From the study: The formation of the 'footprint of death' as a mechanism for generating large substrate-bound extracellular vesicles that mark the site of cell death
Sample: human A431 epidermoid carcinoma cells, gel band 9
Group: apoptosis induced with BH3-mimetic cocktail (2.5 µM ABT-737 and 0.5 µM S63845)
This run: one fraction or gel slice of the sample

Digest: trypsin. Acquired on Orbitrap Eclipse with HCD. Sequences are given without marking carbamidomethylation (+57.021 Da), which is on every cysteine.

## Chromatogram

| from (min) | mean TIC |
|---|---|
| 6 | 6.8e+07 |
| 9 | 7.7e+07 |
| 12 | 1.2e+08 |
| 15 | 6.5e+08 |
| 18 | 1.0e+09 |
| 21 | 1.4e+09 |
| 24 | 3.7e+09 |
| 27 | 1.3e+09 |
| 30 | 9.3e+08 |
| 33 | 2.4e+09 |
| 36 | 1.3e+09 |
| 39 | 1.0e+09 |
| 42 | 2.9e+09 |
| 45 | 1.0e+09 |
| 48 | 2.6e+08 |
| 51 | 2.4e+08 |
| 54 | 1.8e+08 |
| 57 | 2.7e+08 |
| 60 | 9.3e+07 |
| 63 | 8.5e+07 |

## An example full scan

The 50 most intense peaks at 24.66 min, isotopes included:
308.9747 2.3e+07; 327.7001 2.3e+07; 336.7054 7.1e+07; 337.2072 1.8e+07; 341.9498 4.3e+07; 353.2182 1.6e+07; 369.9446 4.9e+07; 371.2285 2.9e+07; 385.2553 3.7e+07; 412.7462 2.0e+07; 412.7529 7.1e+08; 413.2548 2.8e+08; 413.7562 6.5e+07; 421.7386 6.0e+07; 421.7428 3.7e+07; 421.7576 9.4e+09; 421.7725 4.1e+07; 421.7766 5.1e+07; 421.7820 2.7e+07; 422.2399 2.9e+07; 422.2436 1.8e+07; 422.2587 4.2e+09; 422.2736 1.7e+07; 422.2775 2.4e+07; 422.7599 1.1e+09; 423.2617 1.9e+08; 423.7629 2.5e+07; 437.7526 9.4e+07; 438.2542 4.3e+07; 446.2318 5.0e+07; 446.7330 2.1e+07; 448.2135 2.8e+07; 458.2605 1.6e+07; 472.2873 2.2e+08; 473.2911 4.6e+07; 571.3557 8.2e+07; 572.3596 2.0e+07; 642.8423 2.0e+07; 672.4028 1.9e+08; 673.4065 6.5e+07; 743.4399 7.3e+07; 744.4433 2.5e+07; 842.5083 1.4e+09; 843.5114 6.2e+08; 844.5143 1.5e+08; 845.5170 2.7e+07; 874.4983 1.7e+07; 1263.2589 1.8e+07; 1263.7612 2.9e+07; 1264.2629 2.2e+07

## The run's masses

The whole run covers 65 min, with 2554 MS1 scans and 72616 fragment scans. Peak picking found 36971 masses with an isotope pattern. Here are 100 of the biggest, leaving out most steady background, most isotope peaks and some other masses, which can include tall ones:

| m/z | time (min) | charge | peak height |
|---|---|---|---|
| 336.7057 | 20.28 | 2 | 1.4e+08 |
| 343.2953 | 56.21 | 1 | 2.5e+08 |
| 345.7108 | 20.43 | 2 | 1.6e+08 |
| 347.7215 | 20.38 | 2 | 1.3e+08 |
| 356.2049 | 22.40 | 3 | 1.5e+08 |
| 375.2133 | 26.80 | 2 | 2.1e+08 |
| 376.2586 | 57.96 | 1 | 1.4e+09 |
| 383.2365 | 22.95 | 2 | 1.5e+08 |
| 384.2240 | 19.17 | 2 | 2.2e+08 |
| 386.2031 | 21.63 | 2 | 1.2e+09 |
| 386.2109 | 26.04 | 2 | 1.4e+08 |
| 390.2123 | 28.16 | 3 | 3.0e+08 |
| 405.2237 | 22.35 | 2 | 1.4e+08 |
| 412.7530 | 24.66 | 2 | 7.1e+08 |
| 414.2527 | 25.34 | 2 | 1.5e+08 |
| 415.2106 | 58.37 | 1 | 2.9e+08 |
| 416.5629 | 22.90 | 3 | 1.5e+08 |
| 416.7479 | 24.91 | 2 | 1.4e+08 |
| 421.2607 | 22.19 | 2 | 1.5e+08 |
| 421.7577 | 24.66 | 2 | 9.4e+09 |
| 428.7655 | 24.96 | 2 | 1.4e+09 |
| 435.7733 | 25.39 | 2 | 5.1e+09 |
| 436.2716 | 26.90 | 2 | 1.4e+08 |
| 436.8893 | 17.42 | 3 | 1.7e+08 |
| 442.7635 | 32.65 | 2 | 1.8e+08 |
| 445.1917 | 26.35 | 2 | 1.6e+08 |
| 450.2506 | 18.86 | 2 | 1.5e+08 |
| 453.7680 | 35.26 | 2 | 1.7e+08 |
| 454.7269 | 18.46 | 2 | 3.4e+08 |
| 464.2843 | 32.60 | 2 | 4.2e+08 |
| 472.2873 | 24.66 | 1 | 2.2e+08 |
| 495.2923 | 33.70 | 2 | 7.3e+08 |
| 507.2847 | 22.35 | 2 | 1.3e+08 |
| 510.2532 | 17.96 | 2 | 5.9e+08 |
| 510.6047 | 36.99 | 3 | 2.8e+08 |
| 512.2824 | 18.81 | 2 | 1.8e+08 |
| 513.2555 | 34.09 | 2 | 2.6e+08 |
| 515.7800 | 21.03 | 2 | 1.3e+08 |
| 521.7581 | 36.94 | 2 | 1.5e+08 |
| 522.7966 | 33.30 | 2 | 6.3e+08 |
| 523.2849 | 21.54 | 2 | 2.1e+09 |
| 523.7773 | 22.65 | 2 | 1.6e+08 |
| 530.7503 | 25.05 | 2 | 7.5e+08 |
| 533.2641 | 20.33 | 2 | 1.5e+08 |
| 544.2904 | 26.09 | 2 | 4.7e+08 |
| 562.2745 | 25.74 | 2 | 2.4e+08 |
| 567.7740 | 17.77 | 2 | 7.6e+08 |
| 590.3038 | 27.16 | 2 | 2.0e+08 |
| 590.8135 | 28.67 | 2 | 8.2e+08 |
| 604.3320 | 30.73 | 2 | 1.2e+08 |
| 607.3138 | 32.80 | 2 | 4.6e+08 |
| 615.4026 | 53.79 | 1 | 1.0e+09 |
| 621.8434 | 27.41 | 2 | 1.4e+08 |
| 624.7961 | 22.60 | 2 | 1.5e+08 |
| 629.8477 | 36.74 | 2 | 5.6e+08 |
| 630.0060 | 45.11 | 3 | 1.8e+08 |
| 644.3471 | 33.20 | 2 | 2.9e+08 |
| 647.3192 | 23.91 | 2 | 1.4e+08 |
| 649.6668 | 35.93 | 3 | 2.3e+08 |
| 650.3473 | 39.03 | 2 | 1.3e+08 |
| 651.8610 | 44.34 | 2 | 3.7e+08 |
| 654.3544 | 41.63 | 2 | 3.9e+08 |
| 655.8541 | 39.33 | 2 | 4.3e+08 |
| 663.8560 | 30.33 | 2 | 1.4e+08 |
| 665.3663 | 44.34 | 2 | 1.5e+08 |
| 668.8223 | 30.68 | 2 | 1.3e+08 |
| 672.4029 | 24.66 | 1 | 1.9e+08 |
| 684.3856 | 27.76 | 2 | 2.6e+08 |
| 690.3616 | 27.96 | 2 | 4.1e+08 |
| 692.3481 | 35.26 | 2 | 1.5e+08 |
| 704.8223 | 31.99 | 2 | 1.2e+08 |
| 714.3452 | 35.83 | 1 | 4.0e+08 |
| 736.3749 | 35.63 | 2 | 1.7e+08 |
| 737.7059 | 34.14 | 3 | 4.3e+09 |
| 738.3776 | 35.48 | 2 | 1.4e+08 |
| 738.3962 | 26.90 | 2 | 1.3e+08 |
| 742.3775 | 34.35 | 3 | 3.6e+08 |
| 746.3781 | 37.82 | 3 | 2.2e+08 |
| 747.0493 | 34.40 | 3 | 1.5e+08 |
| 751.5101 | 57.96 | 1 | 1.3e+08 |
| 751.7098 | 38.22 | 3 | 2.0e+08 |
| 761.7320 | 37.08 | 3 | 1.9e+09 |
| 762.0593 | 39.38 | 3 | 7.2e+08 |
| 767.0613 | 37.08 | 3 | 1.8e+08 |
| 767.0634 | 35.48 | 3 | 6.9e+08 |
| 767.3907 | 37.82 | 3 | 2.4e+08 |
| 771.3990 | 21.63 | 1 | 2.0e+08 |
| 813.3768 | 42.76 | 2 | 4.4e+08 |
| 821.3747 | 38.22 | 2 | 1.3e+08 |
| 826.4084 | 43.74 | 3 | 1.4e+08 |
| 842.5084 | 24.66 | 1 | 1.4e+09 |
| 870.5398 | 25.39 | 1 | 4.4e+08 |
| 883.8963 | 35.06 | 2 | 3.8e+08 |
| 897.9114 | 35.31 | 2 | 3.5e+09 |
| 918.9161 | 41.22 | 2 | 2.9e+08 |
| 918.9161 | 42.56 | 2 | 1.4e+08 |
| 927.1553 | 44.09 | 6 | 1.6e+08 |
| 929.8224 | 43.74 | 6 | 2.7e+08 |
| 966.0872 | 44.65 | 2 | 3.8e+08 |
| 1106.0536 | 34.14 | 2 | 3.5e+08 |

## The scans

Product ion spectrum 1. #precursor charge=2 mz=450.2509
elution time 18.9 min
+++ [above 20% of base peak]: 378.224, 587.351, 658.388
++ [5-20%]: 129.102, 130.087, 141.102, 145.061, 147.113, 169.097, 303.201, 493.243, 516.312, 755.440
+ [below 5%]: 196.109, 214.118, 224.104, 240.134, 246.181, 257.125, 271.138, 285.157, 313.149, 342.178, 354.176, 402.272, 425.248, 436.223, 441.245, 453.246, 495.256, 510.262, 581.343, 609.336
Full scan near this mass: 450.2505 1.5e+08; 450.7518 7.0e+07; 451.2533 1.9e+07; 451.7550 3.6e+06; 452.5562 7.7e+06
Annotated peaks: 147.11 [y1 +K] | 246.18 [y2 +V] | 303.20 [y3 +G] | 402.27 [y4 +V] | 516.31 [y5 +N] | 587.35 [y6 +A] | 658.39 [y7 +A] | 755.44 [y8 +P] | 378.22 [y8^2+] | 145.06 [b2 +GS] | 313.15 [b4 +PA] | 129.10 [y1-18] | 130.09 [y1-17] | 224.10 [b3-18] | 214.12 [a3] | 285.16 [a4] | 441.25 [prec-18^2+] | 141.10 [int PA-28] | 169.10 [int PA] | 240.13 [int PAA] | 257.13 [int AAN] | 271.14 [int NVG] | 342.18 [int ANVG] | 354.18 [int PAAN] | 453.25 [int PAANV]
Match: GSPAANVGVK
Conf.: 99%

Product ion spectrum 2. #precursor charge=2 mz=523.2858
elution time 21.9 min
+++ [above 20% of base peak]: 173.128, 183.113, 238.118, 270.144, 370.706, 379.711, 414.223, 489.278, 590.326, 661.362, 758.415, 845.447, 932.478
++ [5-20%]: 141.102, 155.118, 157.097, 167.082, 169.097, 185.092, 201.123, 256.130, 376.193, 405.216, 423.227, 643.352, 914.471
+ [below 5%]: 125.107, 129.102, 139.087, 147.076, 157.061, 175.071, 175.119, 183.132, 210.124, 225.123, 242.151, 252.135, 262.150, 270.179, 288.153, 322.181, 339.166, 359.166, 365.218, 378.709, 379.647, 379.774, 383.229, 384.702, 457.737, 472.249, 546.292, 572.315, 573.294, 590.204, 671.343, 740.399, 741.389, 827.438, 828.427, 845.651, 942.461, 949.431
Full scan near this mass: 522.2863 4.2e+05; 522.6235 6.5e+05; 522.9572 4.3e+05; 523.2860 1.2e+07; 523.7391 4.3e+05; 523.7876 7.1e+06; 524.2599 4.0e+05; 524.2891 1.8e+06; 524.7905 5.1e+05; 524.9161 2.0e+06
Annotated peaks: 175.12 [y1 +R] | 262.15 [y2 +S] | 376.19 [y3 +N] | 489.28 [y4 +L] | 590.33 [y5 +T] | 661.36 [y6 +A] | 758.42 [y7 +P] | 379.71 [y7^2+] | 845.45 [y8 +S] | 423.23 [y8^2+] | 932.48 [y9 +S] | 201.12 [b2 +LS] | 288.15 [b3 +S] | 359.17 [y3-17] | 472.25 [y4-17] | 572.32 [y5-18] | 573.29 [y5-17] | 643.35 [y6-18] | 322.18 [y6-18^2+] | 740.40 [y7-18] | 741.39 [y7-17] | 370.71 [y7-18^2+] | 827.44 [y8-18] | 828.43 [y8-17] | 414.22 [y8-18^2+] | 914.47 [y9-18] | 457.74 [y9-18^2+] | 183.11 [b2-18] | 270.14 [b3-18] | 173.13 [a2] | 141.10 [int PA-28] | 147.08 [int SS-28] | 157.06 [int SS-18] | 157.10 [int SP-28] | 167.08 [int SP-18] | 169.10 [int PA] | 175.07 [int SS] | 185.09 [int SP] | 238.12 [int SPA-18] | 256.13 [int SPA] | 383.23 [int PATL]
Match: LSSPATLNSR
Conf.: 99%

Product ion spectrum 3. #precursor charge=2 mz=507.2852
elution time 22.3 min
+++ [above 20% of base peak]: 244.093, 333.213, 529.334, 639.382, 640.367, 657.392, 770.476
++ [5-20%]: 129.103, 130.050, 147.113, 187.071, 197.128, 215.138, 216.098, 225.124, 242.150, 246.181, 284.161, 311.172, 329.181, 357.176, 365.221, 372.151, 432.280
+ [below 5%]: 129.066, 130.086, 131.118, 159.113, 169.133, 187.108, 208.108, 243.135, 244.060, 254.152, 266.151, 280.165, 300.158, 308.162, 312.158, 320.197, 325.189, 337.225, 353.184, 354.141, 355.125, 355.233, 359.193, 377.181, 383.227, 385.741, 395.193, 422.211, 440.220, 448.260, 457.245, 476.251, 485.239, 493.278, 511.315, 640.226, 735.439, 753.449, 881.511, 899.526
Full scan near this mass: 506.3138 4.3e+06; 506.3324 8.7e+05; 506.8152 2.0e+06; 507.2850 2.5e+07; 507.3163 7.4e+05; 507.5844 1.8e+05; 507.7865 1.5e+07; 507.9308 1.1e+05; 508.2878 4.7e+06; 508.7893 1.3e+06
Annotated peaks: 147.11 [y1 +K] | 246.18 [y2 +V] | 333.21 [y3 +S] | 432.28 [y4 +V] | 529.33 [y5 +P] | 657.39 [y6 +Q] | 770.48 [y7 +I] | 385.74 [y7^2+] | 899.53 [y8 +E] | 244.09 [b3 +GGE] | 357.18 [b4 +I] | 485.24 [b5 +Q] | 129.10 [y1-18] | 130.09 [y1-17] | 639.38 [y6-18] | 640.37 [y6-17] | 320.20 [y6-18^2+] | 753.45 [y7-17] | 881.51 [y8-18] | 216.10 [a3] | 329.18 [a4] | 159.11 [int VS-28] | 169.13 [int PV-28] | 187.07 [int GE] | 187.11 [int VS] | 197.13 [int PV] | 215.14 [int EI-28] | 225.12 [int EI-18] | 242.15 [int IQ] | 243.14 [int EI] | 266.15 [int PVS-18] | 284.16 [int PVS] | 300.16 [int GEI] | 325.19 [int QPV] | 383.23 [int PVSV]
Match: GGEIQPVSVK
Conf.: 99%

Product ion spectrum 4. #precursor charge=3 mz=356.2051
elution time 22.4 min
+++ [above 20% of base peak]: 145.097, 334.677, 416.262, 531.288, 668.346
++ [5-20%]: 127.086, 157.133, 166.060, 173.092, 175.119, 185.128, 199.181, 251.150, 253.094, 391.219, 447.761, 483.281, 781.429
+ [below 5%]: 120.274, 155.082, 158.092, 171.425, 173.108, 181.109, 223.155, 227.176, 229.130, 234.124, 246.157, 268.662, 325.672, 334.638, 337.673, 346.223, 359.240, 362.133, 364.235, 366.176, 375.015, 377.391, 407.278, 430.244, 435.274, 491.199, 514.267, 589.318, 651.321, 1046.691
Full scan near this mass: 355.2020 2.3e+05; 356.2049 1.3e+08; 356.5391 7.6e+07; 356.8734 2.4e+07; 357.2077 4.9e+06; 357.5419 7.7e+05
Annotated peaks: 175.12 [y1 +R] | 246.16 [y2 +A] | 359.24 [y3 +L] | 416.26 [y4 +G] | 531.29 [y5 +D] | 668.35 [y6 +H] | 334.68 [y6^2+] | 781.43 [y7 +I] | 391.22 [y7^2+] | 447.76 [y8^2+ +L] | 483.28 [y9^2+ +A] | 173.09 [b2 +TA] | 268.66 [b5^2+ +LIH] | 158.09 [y1-17] | 229.13 [y2-17] | 514.27 [y5-17] | 651.32 [y6-17] | 325.67 [y6-18^2+] | 155.08 [b2-18] | 145.10 [a2] | 157.13 [int AL-28] | 185.13 [int AL] | 199.18 [int LI-28] | 223.16 [int IH-28] | 227.18 [int LI] | 251.15 [int IH] | 253.09 [int HD] | 364.24 [int LIH] | 366.18 [int IHD] | 435.27 [int ALIH]
Match: TALIHDGLAR
Conf.: 99%

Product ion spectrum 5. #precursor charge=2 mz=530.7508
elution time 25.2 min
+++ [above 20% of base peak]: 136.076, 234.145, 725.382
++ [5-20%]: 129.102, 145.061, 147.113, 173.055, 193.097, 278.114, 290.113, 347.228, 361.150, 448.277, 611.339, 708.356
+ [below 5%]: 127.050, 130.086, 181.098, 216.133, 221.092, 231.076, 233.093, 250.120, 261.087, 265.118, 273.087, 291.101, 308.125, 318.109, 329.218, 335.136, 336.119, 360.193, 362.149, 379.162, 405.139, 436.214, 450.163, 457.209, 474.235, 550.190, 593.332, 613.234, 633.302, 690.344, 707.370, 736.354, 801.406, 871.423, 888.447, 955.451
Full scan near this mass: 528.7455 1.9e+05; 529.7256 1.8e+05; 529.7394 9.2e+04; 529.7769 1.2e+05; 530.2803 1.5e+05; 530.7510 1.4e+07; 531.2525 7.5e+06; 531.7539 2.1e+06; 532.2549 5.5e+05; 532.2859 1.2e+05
Annotated peaks: 147.11 [y1 +K] | 234.15 [y2 +S] | 347.23 [y3 +L] | 448.28 [y4 +T] | 611.34 [y5 +Y] | 725.38 [y6 +N] | 888.45 [y7 +Y] | 173.06 [b2 +DG] | 336.12 [b3 +Y] | 450.16 [b4 +N] | 129.10 [y1-18] | 130.09 [y1-17] | 216.13 [y2-18] | 329.22 [y3-18] | 593.33 [y5-18] | 707.37 [y6-18] | 708.36 [y6-17] | 871.42 [y7-17] | 436.21 [y7-17^2+] | 318.11 [b3-18] | 145.06 [a2] | 308.13 [a3] | 193.10 [int GY-28] | 221.09 [int GY] | 250.12 [int YN-28] | 265.12 [int YT] | 278.11 [int YN] | 335.14 [int GYN] | 361.15 [int NYT-18] | 379.16 [int NYT] | 136.08 [immonium Y]
Match: DGYNYTLSK
Conf.: 99%

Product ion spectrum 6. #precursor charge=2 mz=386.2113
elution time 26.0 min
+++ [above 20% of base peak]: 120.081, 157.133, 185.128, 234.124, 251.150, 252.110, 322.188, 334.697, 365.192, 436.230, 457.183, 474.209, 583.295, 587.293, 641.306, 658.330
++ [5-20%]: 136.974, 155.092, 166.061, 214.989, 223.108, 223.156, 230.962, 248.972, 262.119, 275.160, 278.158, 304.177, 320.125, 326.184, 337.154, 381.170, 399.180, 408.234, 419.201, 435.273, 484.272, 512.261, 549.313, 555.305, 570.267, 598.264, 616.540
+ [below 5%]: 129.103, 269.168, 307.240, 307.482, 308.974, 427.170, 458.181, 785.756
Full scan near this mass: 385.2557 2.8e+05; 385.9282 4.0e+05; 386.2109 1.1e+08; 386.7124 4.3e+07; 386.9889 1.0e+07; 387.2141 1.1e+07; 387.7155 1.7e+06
Annotated peaks: 223.11 [y2 +FG] | 337.15 [y3 +N] | 474.21 [y4 +H] | 587.29 [y5 +L] | 658.33 [y6 +A] | 185.13 [b2 +LA] | 435.27 [b4 +LH] | 549.31 [b5 +N] | 275.16 [b5^2+] | 320.13 [y3-17] | 457.18 [y4-17] | 570.27 [y5-17] | 641.31 [y6-17] | 157.13 [a2] | 223.16 [int LH-28] | 234.12 [int NF-28] | 251.15 [int LH] | 252.11 [int HN] | 262.12 [int NF] | 322.19 [int ALH] | 365.19 [int LHN] | 399.18 [int HNF] | 436.23 [int ALHN] | 512.26 [int LHNF] | 120.08 [immonium F]
Match: LALHNFG
Conf.: 99%

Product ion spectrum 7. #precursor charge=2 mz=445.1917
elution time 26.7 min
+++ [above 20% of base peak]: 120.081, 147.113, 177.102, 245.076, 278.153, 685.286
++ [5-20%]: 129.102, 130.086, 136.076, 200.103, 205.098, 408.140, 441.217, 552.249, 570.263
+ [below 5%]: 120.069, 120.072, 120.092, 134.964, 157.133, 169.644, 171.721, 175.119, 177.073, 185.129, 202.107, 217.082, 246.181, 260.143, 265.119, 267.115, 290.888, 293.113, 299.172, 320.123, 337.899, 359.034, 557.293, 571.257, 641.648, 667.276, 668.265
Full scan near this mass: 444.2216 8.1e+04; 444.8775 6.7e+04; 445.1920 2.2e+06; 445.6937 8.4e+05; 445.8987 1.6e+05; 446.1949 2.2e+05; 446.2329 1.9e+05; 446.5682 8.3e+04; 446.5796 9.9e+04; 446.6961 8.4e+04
Annotated peaks: 147.11 [y1 +K] | 278.15 [y2 +M] | 441.22 [y3 +Y] | 570.26 [y4 +E] | 685.29 [y5 +D] | 205.10 [b2 +GF] | 320.12 [b3 +D] | 129.10 [y1-18] | 130.09 [y1-17] | 260.14 [y2-18] | 552.25 [y4-18] | 667.28 [y5-18] | 668.27 [y5-17] | 177.10 [a2] | 217.08 [int DE-28] | 245.08 [int DE] | 265.12 [int EY-28] | 293.11 [int EY] | 408.14 [int DEY] | 120.08 [immonium F] | 136.08 [immonium Y]
Match: GFDEYMK
Conf.: 99%

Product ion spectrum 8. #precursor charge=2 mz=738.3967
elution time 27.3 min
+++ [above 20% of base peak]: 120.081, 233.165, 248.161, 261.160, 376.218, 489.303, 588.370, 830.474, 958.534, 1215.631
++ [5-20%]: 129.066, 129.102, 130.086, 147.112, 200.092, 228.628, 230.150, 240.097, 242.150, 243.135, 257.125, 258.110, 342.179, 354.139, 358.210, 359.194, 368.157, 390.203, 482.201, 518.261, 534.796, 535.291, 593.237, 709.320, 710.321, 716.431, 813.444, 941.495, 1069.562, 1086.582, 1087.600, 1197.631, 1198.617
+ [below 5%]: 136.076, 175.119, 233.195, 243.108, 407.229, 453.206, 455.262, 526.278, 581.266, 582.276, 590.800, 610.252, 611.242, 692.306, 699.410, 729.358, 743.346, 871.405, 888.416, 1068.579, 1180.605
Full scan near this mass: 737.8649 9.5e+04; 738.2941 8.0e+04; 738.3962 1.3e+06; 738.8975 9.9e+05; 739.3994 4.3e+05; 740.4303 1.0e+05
Annotated peaks: 147.11 [y1 +K] | 248.16 [y2 +T] | 376.22 [y3 +Q] | 489.30 [y4 +L] | 588.37 [y5 +V] | 716.43 [y6 +Q] | 830.47 [y7 +N] | 958.53 [y8 +Q] | 1086.58 [y9 +Q] | 1215.63 [y10 +E] | 261.16 [b2 +FL] | 390.20 [b3 +E] | 518.26 [b4 +Q] | 888.42 [b7 +QNQ] | 129.10 [y1-18] | 130.09 [y1-17] | 230.15 [y2-18] | 358.21 [y3-18] | 359.19 [y3-17] | 699.41 [y6-17] | 813.44 [y7-17] | 407.23 [y7-17^2+] | 941.50 [y8-17] | 1068.58 [y9-18] | 1069.56 [y9-17] | 534.80 [y9-18^2+] | 535.29 [y9-17^2+] | 1197.63 [y10-18] | 1198.62 [y10-17] | 233.17 [a2] | 240.10 [int EQ-18] | 242.15 [int LQ] | 243.11 [int QN] | 243.14 [int LE] | 257.13 [int QQ] | 258.11 [int EQ] | 342.18 [int NQV] | 455.26 [int NQVL] | 120.08 [immonium F]
Match: FLEQQNQVLQTK
Conf.: 99%

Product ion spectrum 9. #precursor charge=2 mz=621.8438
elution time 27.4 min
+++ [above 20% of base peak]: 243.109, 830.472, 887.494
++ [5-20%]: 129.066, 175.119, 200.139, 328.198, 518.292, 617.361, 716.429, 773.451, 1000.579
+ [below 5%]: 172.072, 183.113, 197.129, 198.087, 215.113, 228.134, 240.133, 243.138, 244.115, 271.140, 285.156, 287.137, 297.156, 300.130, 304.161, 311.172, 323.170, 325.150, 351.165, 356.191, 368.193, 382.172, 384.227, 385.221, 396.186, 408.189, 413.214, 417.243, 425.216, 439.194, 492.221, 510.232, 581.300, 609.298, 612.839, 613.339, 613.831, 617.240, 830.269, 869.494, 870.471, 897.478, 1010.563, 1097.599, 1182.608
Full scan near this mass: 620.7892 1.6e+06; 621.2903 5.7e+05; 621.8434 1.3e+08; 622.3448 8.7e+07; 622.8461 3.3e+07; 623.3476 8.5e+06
Annotated peaks: 175.12 [y1 +R] | 304.16 [y2 +E] | 417.24 [y3 +I] | 518.29 [y4 +T] | 617.36 [y5 +V] | 716.43 [y6 +V] | 773.45 [y7 +G] | 830.47 [y8 +G] | 887.49 [y9 +G] | 1000.58 [y10 +L] | 129.07 [b2 +AG] | 243.11 [b3 +N] | 356.19 [b4 +L] | 413.21 [b5 +G] | 287.14 [y2-17] | 870.47 [y9-17] | 1097.60 [y11-17] | 396.19 [b5-17] | 510.23 [b7-17] | 609.30 [b8-17] | 215.11 [a3] | 328.20 [a4] | 385.22 [a5] | 612.84 [prec-18^2+] | 172.07 [int GN] | 200.14 [int NL-28] | 228.13 [int NL] | 271.14 [int GGGV] | 285.16 [int GNL]
Match: AGNLGGGVVTIER
Conf.: 99%

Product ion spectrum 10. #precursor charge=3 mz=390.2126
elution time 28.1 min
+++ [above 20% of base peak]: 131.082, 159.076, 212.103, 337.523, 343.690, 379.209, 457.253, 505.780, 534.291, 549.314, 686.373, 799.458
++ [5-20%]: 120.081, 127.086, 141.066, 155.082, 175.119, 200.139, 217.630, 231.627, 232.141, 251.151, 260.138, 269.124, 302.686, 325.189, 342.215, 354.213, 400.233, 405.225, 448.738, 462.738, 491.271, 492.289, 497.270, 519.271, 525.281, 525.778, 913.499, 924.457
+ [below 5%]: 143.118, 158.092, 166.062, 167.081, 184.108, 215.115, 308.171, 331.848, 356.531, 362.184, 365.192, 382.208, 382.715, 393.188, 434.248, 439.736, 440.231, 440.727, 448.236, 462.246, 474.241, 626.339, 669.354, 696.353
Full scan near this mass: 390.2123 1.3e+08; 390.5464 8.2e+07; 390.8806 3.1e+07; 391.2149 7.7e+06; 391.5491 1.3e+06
Annotated peaks: 175.12 [y1 +R] | 232.14 [y2 +G] | 379.21 [y3 +F] | 492.29 [y4 +L] | 549.31 [y5 +G] | 686.37 [y6 +H] | 343.69 [y6^2+] | 799.46 [y7 +L] | 400.23 [y7^2+] | 913.50 [y8 +N] | 457.25 [y8^2+] | 505.78 [y9^2+ +P] | 337.52 [y9^3+] | 534.29 [y10^2+ +G] | 356.53 [y10^3+] | 159.08 [b2 +TG] | 158.09 [y1-17] | 215.12 [y2-17] | 362.18 [y3-17] | 448.74 [y8-17^2+] | 497.27 [y9-17^2+] | 525.78 [y10-17^2+] | 141.07 [b2-18] | 131.08 [a2] | 127.09 [int GP-28] | 155.08 [int GP] | 184.11 [int PN-28] | 212.10 [int PN] | 251.15 [int LH] | 269.12 [int GPN] | 308.17 [int LHG] | 325.19 [int PNL] | 365.19 [int NLH] | 382.21 [int GPNL] | 462.25 [int PNLH] | 519.27 [int PNLHG] | 120.08 [immonium F]
Match: TGPNLHGLFGR
Conf.: 99%

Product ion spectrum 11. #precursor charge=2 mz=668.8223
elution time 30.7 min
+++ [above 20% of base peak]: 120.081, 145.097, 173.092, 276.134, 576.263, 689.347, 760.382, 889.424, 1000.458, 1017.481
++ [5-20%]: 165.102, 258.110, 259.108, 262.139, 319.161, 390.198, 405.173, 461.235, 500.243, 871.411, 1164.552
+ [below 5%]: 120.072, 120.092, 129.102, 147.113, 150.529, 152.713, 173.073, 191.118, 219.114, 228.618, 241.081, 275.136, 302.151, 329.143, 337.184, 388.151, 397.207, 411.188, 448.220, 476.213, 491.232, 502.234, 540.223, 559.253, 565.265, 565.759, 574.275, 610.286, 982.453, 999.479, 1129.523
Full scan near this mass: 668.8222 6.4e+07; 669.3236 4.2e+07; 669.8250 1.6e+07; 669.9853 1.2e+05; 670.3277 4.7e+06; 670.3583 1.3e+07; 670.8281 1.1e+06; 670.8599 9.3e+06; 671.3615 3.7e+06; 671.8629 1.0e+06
Annotated peaks: 147.11 [y1 +K] | 262.14 [y2 +D] | 319.16 [y3 +G] | 390.20 [y4 +A] | 461.24 [y5 +A] | 576.26 [y6 +D] | 689.35 [y7 +L] | 760.38 [y8 +A] | 889.42 [y9 +E] | 1017.48 [y10 +Q] | 1164.55 [y11 +F] | 173.09 [b2 +TA] | 448.22 [b4 +FQ] | 129.10 [y1-18] | 871.41 [y9-18] | 999.48 [y10-18] | 500.24 [y10-18^2+] | 302.15 [b3-18] | 559.25 [b5-18] | 145.10 [a2] | 191.12 [int AF-28] | 219.11 [int AF] | 258.11 [int QE] | 276.13 [int FQ] | 329.14 [int QEA] | 405.17 [int FQE] | 476.21 [int AFQE] | 120.08 [immonium F]
Match: TAFQEALDAAGDK
Conf.: 99%

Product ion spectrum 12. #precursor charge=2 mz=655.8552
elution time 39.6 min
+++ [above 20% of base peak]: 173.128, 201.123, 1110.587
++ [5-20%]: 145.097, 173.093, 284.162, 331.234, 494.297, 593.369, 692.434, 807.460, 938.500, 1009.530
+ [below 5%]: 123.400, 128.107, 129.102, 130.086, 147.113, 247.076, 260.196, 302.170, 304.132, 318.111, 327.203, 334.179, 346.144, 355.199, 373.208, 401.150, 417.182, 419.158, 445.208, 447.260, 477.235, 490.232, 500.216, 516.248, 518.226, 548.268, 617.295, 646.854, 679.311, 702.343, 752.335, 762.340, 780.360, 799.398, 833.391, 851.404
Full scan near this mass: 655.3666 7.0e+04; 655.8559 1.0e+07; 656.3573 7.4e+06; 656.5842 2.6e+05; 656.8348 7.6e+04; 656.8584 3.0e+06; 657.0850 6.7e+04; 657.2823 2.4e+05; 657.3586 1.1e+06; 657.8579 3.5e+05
Annotated peaks: 147.11 [y1 +K] | 260.20 [y2 +L] | 331.23 [y3 +A] | 494.30 [y4 +Y] | 593.37 [y5 +V] | 692.43 [y6 +V] | 807.46 [y7 +D] | 938.50 [y8 +M] | 1009.53 [y9 +A] | 1110.59 [y10 +T] | 201.12 [b2 +TV] | 302.17 [b3 +T] | 373.21 [b4 +A] | 129.10 [y1-18] | 130.09 [y1-17] | 284.16 [b3-18] | 355.20 [b4-18] | 799.40 [b8-18] | 173.13 [a2] | 646.85 [prec-18^2+] | 145.10 [int TA-28] | 173.09 [int TA] | 247.08 [int MD] | 304.13 [int TAM] | 318.11 [int AMD] | 334.18 [int VYA] | 346.14 [int MDV] | 417.18 [int AMDV] | 419.16 [int TAMD] | 445.21 [int MDVV] | 447.26 [int VYAL] | 477.24 [int DVVY]
Match: TVTAMDVVYALK
Conf.: 99%

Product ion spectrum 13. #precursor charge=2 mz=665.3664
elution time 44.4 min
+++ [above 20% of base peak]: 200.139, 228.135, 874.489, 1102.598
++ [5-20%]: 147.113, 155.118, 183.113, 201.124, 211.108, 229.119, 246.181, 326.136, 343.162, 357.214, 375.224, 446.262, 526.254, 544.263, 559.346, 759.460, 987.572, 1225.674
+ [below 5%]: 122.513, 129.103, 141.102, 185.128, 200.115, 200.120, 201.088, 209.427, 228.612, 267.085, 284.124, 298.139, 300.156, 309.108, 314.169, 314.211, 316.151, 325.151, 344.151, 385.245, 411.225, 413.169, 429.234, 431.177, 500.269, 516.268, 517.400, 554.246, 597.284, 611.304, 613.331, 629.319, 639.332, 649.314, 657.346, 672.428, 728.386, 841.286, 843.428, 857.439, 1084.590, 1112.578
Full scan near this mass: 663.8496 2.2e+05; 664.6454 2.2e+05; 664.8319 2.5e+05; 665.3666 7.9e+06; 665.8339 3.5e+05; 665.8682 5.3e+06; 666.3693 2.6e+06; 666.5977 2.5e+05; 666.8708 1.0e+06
Annotated peaks: 147.11 [y1 +K] | 246.18 [y2 +V] | 375.22 [y3 +E] | 446.26 [y4 +A] | 559.35 [y5 +I] | 672.43 [y6 +I] | 759.46 [y7 +S] | 874.49 [y8 +D] | 987.57 [y9 +L] | 1102.60 [y10 +D] | 228.14 [b2 +NL] | 343.16 [b3 +D] | 129.10 [y1-18] | 357.21 [y3-18] | 429.23 [y4-17] | 1084.59 [y10-18] | 211.11 [b2-17] | 325.15 [b3-18] | 326.14 [b3-17] | 554.25 [b5-17] | 200.14 [a2] | 183.11 [int SI-18] | 185.13 [int IA] | 201.09 [int AE] | 201.12 [int SI] | 229.12 [int LD] | 298.14 [int LDS-18] | 300.16 [int AEV] | 314.17 [int IAE] | 316.15 [int LDS] | 385.25 [int SIIA] | 431.18 [int DLDS]
Match: NLDLDSIIAEVK
Conf.: 99%

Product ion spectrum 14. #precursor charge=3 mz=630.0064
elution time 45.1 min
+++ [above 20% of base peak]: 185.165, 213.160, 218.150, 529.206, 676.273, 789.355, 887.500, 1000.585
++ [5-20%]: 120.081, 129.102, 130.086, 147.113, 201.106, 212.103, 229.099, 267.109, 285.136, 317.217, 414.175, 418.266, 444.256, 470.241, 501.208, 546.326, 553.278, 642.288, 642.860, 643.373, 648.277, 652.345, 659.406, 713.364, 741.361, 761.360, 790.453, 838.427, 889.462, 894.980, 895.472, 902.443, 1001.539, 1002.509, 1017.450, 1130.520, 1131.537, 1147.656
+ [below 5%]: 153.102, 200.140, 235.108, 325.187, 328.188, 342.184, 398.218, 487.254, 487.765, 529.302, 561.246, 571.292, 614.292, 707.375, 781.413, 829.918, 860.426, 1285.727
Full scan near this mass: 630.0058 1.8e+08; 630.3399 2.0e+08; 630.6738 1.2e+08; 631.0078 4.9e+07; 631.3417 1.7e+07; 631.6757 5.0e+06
Annotated peaks: 147.11 [y1 +K] | 218.15 [y2 +A] | 317.22 [y3 +V] | 418.27 [y4 +T] | 546.33 [y5 +Q] | 659.41 [y6 +L] | 790.45 [y7 +M] | 887.50 [y8 +P] | 444.26 [y8^2+] | 1000.59 [y9 +L] | 1147.66 [y10 +F] | 642.86 [y11^2+ +H] | 707.38 [y12^2+ +E] | 838.43 [y14^2+ +DF] | 894.98 [y15^2+ +L] | 213.16 [b2 +VL] | 328.19 [b3 +D] | 741.36 [b6 +FEH] | 129.10 [y1-18] | 130.09 [y1-17] | 200.14 [y2-18] | 529.30 [y5-17] | 829.92 [y14-17^2+] | 185.17 [a2] | 713.36 [a6] | 201.11 [int PM-28] | 229.10 [int PM] | 267.11 [int EH] | 285.14 [int HF] | 342.18 [int LPM] | 398.22 [int HFL] | 414.18 [int FEH] | 470.24 [int PMLQ] | 529.21 [int DFEH] | 561.25 [int FEHF] | 571.29 [int PMLQT] | 120.08 [immonium F]
Match: VLDFEHFLPMLQTVAK
Conf.: 99%

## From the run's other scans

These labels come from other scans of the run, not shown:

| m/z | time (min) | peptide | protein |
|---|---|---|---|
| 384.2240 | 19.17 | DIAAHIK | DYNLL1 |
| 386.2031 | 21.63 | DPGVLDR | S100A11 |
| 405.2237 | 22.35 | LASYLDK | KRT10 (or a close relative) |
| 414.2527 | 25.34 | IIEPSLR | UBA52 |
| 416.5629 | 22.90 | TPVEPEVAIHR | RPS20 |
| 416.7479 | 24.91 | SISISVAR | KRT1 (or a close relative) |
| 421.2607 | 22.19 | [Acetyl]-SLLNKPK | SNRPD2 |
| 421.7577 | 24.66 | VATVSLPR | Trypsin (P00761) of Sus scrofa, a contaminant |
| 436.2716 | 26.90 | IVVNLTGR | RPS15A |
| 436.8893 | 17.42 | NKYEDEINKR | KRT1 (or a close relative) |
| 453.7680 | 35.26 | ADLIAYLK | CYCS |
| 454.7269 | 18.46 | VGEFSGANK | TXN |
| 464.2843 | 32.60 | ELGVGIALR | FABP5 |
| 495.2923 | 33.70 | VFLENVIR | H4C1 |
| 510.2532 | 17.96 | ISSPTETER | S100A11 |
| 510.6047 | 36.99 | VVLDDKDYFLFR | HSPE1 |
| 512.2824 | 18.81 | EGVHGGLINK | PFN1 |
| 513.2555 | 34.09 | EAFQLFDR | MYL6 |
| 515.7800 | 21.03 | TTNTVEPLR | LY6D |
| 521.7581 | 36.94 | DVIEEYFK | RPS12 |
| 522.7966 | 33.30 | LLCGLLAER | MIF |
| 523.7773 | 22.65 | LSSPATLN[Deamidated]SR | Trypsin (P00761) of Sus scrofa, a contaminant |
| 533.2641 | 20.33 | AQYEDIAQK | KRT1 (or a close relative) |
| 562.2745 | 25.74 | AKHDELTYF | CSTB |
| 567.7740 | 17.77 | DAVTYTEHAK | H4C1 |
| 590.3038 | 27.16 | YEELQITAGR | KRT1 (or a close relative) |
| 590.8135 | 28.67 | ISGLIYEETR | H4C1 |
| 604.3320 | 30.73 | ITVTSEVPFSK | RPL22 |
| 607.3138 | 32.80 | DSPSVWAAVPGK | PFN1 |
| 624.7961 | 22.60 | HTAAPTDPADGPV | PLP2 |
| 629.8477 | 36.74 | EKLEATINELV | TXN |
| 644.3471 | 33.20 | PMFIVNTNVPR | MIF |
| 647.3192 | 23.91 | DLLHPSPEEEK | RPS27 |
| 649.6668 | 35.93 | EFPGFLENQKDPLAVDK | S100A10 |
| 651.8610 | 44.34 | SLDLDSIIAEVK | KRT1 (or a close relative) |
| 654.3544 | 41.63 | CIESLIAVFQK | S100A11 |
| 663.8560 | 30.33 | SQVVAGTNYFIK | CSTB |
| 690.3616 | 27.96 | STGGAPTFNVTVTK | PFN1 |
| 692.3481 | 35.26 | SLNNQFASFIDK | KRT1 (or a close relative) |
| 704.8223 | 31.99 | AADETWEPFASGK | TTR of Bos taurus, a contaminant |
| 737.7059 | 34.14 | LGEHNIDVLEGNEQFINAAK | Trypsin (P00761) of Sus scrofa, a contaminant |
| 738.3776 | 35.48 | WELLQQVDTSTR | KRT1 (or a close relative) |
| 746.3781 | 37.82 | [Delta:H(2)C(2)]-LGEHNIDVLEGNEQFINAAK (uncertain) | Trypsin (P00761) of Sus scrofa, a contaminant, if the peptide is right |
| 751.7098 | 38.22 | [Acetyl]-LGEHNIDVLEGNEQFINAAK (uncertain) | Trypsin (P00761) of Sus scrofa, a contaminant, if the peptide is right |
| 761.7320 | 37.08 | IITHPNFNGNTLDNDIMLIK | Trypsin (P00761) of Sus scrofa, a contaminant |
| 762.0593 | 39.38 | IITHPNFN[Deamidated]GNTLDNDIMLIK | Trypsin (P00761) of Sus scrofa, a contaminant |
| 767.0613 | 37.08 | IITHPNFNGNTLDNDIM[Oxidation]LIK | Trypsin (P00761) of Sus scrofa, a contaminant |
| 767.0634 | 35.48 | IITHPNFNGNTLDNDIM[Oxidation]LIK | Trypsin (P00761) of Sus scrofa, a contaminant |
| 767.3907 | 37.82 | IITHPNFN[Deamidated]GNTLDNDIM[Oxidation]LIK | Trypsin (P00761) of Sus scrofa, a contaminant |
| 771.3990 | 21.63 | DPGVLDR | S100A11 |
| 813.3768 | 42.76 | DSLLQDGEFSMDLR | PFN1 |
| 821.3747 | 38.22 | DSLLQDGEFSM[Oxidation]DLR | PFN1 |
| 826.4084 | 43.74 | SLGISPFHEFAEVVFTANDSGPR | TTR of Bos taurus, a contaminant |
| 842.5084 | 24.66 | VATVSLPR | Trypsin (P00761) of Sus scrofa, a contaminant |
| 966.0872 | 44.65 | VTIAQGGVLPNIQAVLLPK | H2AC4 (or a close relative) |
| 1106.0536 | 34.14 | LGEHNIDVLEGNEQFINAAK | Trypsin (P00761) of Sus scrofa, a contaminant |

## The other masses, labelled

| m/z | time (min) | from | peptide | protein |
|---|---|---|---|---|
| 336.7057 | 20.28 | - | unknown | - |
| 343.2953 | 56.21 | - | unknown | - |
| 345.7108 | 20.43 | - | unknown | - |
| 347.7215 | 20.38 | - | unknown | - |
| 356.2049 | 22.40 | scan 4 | TALIHDGLAR | RPS12 |
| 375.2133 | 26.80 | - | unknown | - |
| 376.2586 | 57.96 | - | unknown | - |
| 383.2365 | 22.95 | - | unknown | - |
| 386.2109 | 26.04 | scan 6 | LALHNFG | NUTF2 |
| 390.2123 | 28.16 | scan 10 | TGPNLHGLFGR | CYCS |
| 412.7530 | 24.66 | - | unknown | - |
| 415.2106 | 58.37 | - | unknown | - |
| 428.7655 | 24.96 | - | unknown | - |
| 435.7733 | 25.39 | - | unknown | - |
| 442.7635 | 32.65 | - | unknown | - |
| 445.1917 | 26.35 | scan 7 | GFDEYMK | FABP5 |
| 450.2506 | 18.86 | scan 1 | GSPAANVGVK | TTR of Bos taurus, a contaminant |
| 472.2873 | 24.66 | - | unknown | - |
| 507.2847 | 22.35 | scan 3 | GGEIQPVSVK | HSPE1 |
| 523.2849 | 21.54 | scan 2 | LSSPATLNSR | Trypsin (P00761) of Sus scrofa, a contaminant |
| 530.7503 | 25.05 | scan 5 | DGYNYTLSK | S100A11 |
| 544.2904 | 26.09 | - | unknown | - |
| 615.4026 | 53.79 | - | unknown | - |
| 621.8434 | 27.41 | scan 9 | AGNLGGGVVTIER | RPL22 |
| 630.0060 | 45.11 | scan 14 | VLDFEHFLPMLQTVAK | MYL6 |
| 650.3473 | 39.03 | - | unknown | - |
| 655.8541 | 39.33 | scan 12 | TVTAMDVVYALK | H4C1 |
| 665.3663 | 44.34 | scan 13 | NLDLDSIIAEVK | KRT2 (or a close relative) |
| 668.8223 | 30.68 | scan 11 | TAFQEALDAAGDK | TXN |
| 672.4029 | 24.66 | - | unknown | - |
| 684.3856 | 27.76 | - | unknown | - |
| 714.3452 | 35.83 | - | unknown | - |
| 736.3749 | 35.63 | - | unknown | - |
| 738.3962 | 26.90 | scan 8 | FLEQQNQVLQTK | KRT1 (or a close relative) |
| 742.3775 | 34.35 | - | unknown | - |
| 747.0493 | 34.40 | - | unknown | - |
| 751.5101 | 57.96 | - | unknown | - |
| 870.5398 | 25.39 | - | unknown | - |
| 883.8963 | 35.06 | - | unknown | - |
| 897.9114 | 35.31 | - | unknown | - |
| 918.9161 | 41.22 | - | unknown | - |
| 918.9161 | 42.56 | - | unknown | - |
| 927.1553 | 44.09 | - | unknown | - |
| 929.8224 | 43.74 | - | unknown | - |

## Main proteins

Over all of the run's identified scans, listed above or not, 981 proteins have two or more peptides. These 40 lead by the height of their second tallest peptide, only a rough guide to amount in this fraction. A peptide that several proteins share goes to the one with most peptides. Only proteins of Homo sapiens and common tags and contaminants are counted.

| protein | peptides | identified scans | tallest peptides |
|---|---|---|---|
| Trypsin (P00761, Sus scrofa), a common contaminant | 29 | 313 | 9.4e+09 4.3e+09 2.1e+09 |
| Histone H4 (H4C1, P62805) | 19 | 142 | 9.4e+08 8.2e+08 7.6e+08 |
| Protein S100-A11 (S100A11, P31949) | 17 | 108 | 1.2e+09 7.5e+08 7.3e+08 |
| Profilin-1 (PFN1, P07737) | 18 | 141 | 4.6e+08 4.4e+08 4.1e+08 |
| Histone H2A type 1-B/E (H2AC4, P04908) (or a close relative) | 6 | 27 | 6.1e+08 4.1e+08 3.8e+08 |
| Thioredoxin (TXN, P10599) | 14 | 64 | 5.6e+08 3.4e+08 1.3e+08 |
| Macrophage migration inhibitory factor (MIF, P14174) | 6 | 71 | 6.3e+08 2.9e+08 7.5e+07 |
| Cystatin-B (CSTB, P04080) | 14 | 55 | 2.5e+08 2.4e+08 1.4e+08 |
| Keratin, type II cytoskeletal 1 (KRT1, P04264) | 43 | 115 | 3.7e+08 2.0e+08 1.7e+08 |
| Myosin light polypeptide 6 (MYL6, P60660) | 14 | 82 | 2.6e+08 2.0e+08 1.8e+08 |
| Cytochrome c (CYCS, P99999) | 14 | 56 | 3.0e+08 1.7e+08 8.0e+07 |
| 10 kDa heat shock protein, mitochondrial (HSPE1, P61604) | 13 | 47 | 2.8e+08 1.7e+08 1.3e+08 |
| Fatty acid-binding protein 5 (FABP5, Q01469) | 14 | 60 | 4.2e+08 1.6e+08 1.2e+08 |
| Small ribosomal subunit protein eS12 (RPS12, P25398) | 13 | 54 | 1.5e+08 1.5e+08 9.0e+07 |
| Small ribosomal subunit protein uS10 (RPS20, P60866) | 9 | 20 | 1.6e+08 1.5e+08 1.1e+08 |
| Transthyretin (TTR, O46375, Bos taurus), a common contaminant | 10 | 43 | 1.5e+08 1.4e+08 1.2e+08 |
| Keratin, type I cytoskeletal 10 (KRT10, P13645) | 40 | 104 | 1.4e+08 1.2e+08 1.1e+08 |
| Large ribosomal subunit protein eL22 (RPL22, P35268) | 5 | 23 | 1.4e+08 1.2e+08 6.2e+07 |
| Small ribosomal subunit protein uS8 (RPS15A, P62244) | 11 | 64 | 1.4e+08 1.1e+08 1.1e+08 |
| Coactosin-like protein (COTL1, Q14019) | 14 | 39 | 1.1e+08 1.1e+08 9.3e+07 |
| Small ribosomal subunit protein eS27 (RPS27, P42677) | 6 | 19 | 1.4e+08 1.1e+08 6.4e+07 |
| Keratin, type II cytoskeletal 2 epidermal (KRT2, P35908) | 31 | 66 | 1.5e+08 9.4e+07 5.1e+07 |
| Keratin, type I cytoskeletal 9 (KRT9, P35527) | 34 | 92 | 1.1e+08 8.9e+07 8.6e+07 |
| Albumin (ALB, P02769, Bos taurus), a common contaminant | 49 | 106 | 1.0e+08 8.7e+07 8.1e+07 |
| Nuclear transport factor 2 (NUTF2, P61970) | 7 | 30 | 1.4e+08 8.7e+07 3.7e+07 |
| Hemoglobin fetal subunit beta (P02081, Bos taurus), a common contaminant | 16 | 46 | 1.2e+08 8.5e+07 8.3e+07 |
| Small nuclear ribonucleoprotein Sm D3 (SNRPD3, P62318) | 4 | 16 | 9.6e+07 8.3e+07 1.4e+07 |
| Large ribosomal subunit protein eL33 (RPL35A, P18077) | 7 | 11 | 1.2e+08 8.3e+07 7.2e+07 |
| Single-stranded DNA-binding protein, mitochondrial (SSBP1, Q04837) | 12 | 37 | 9.5e+07 7.9e+07 6.9e+07 |
| D-dopachrome decarboxylase (DDT, P30046) | 13 | 43 | 9.8e+07 7.4e+07 6.6e+07 |
| Large ribosomal subunit protein eL31 (RPL31, P62899) | 9 | 14 | 8.0e+07 7.4e+07 6.8e+07 |
| Isoform 2 of ATP synthase F(0) complex subunit f, mitochondrial (ATP5MF, P56134-2) | 4 | 8 | 9.2e+07 7.2e+07 7.1e+06 |
| Retinol-binding protein 1 (RBP1, P09455) | 17 | 81 | 7.5e+07 7.1e+07 5.1e+07 |
| Adenosine 5'-monophosphoramidase HINT1 (HINT1, P49773) | 11 | 51 | 8.2e+07 7.1e+07 3.9e+07 |
| Prosaposin (PSAP, P07602) | 24 | 42 | 7.9e+07 7.1e+07 3.6e+07 |
| Lymphocyte antigen 6D (LY6D, Q14210) | 3 | 11 | 1.3e+08 7.0e+07 1.9e+05 |
| Small ribosomal subunit protein eS10 (RPS10, P46783) | 11 | 29 | 7.2e+07 6.8e+07 6.4e+07 |
| Ubiquitin-ribosomal protein eL40 fusion protein (UBA52, P62987) | 3 | 7 | 1.5e+08 6.8e+07 2.1e+06 |
| Protein TFG (TFG, Q92734) | 8 | 28 | 7.4e+07 6.7e+07 4.6e+07 |
| Small nuclear ribonucleoprotein Sm D2 (SNRPD2, P62316) | 12 | 37 | 1.5e+08 6.6e+07 6.0e+07 |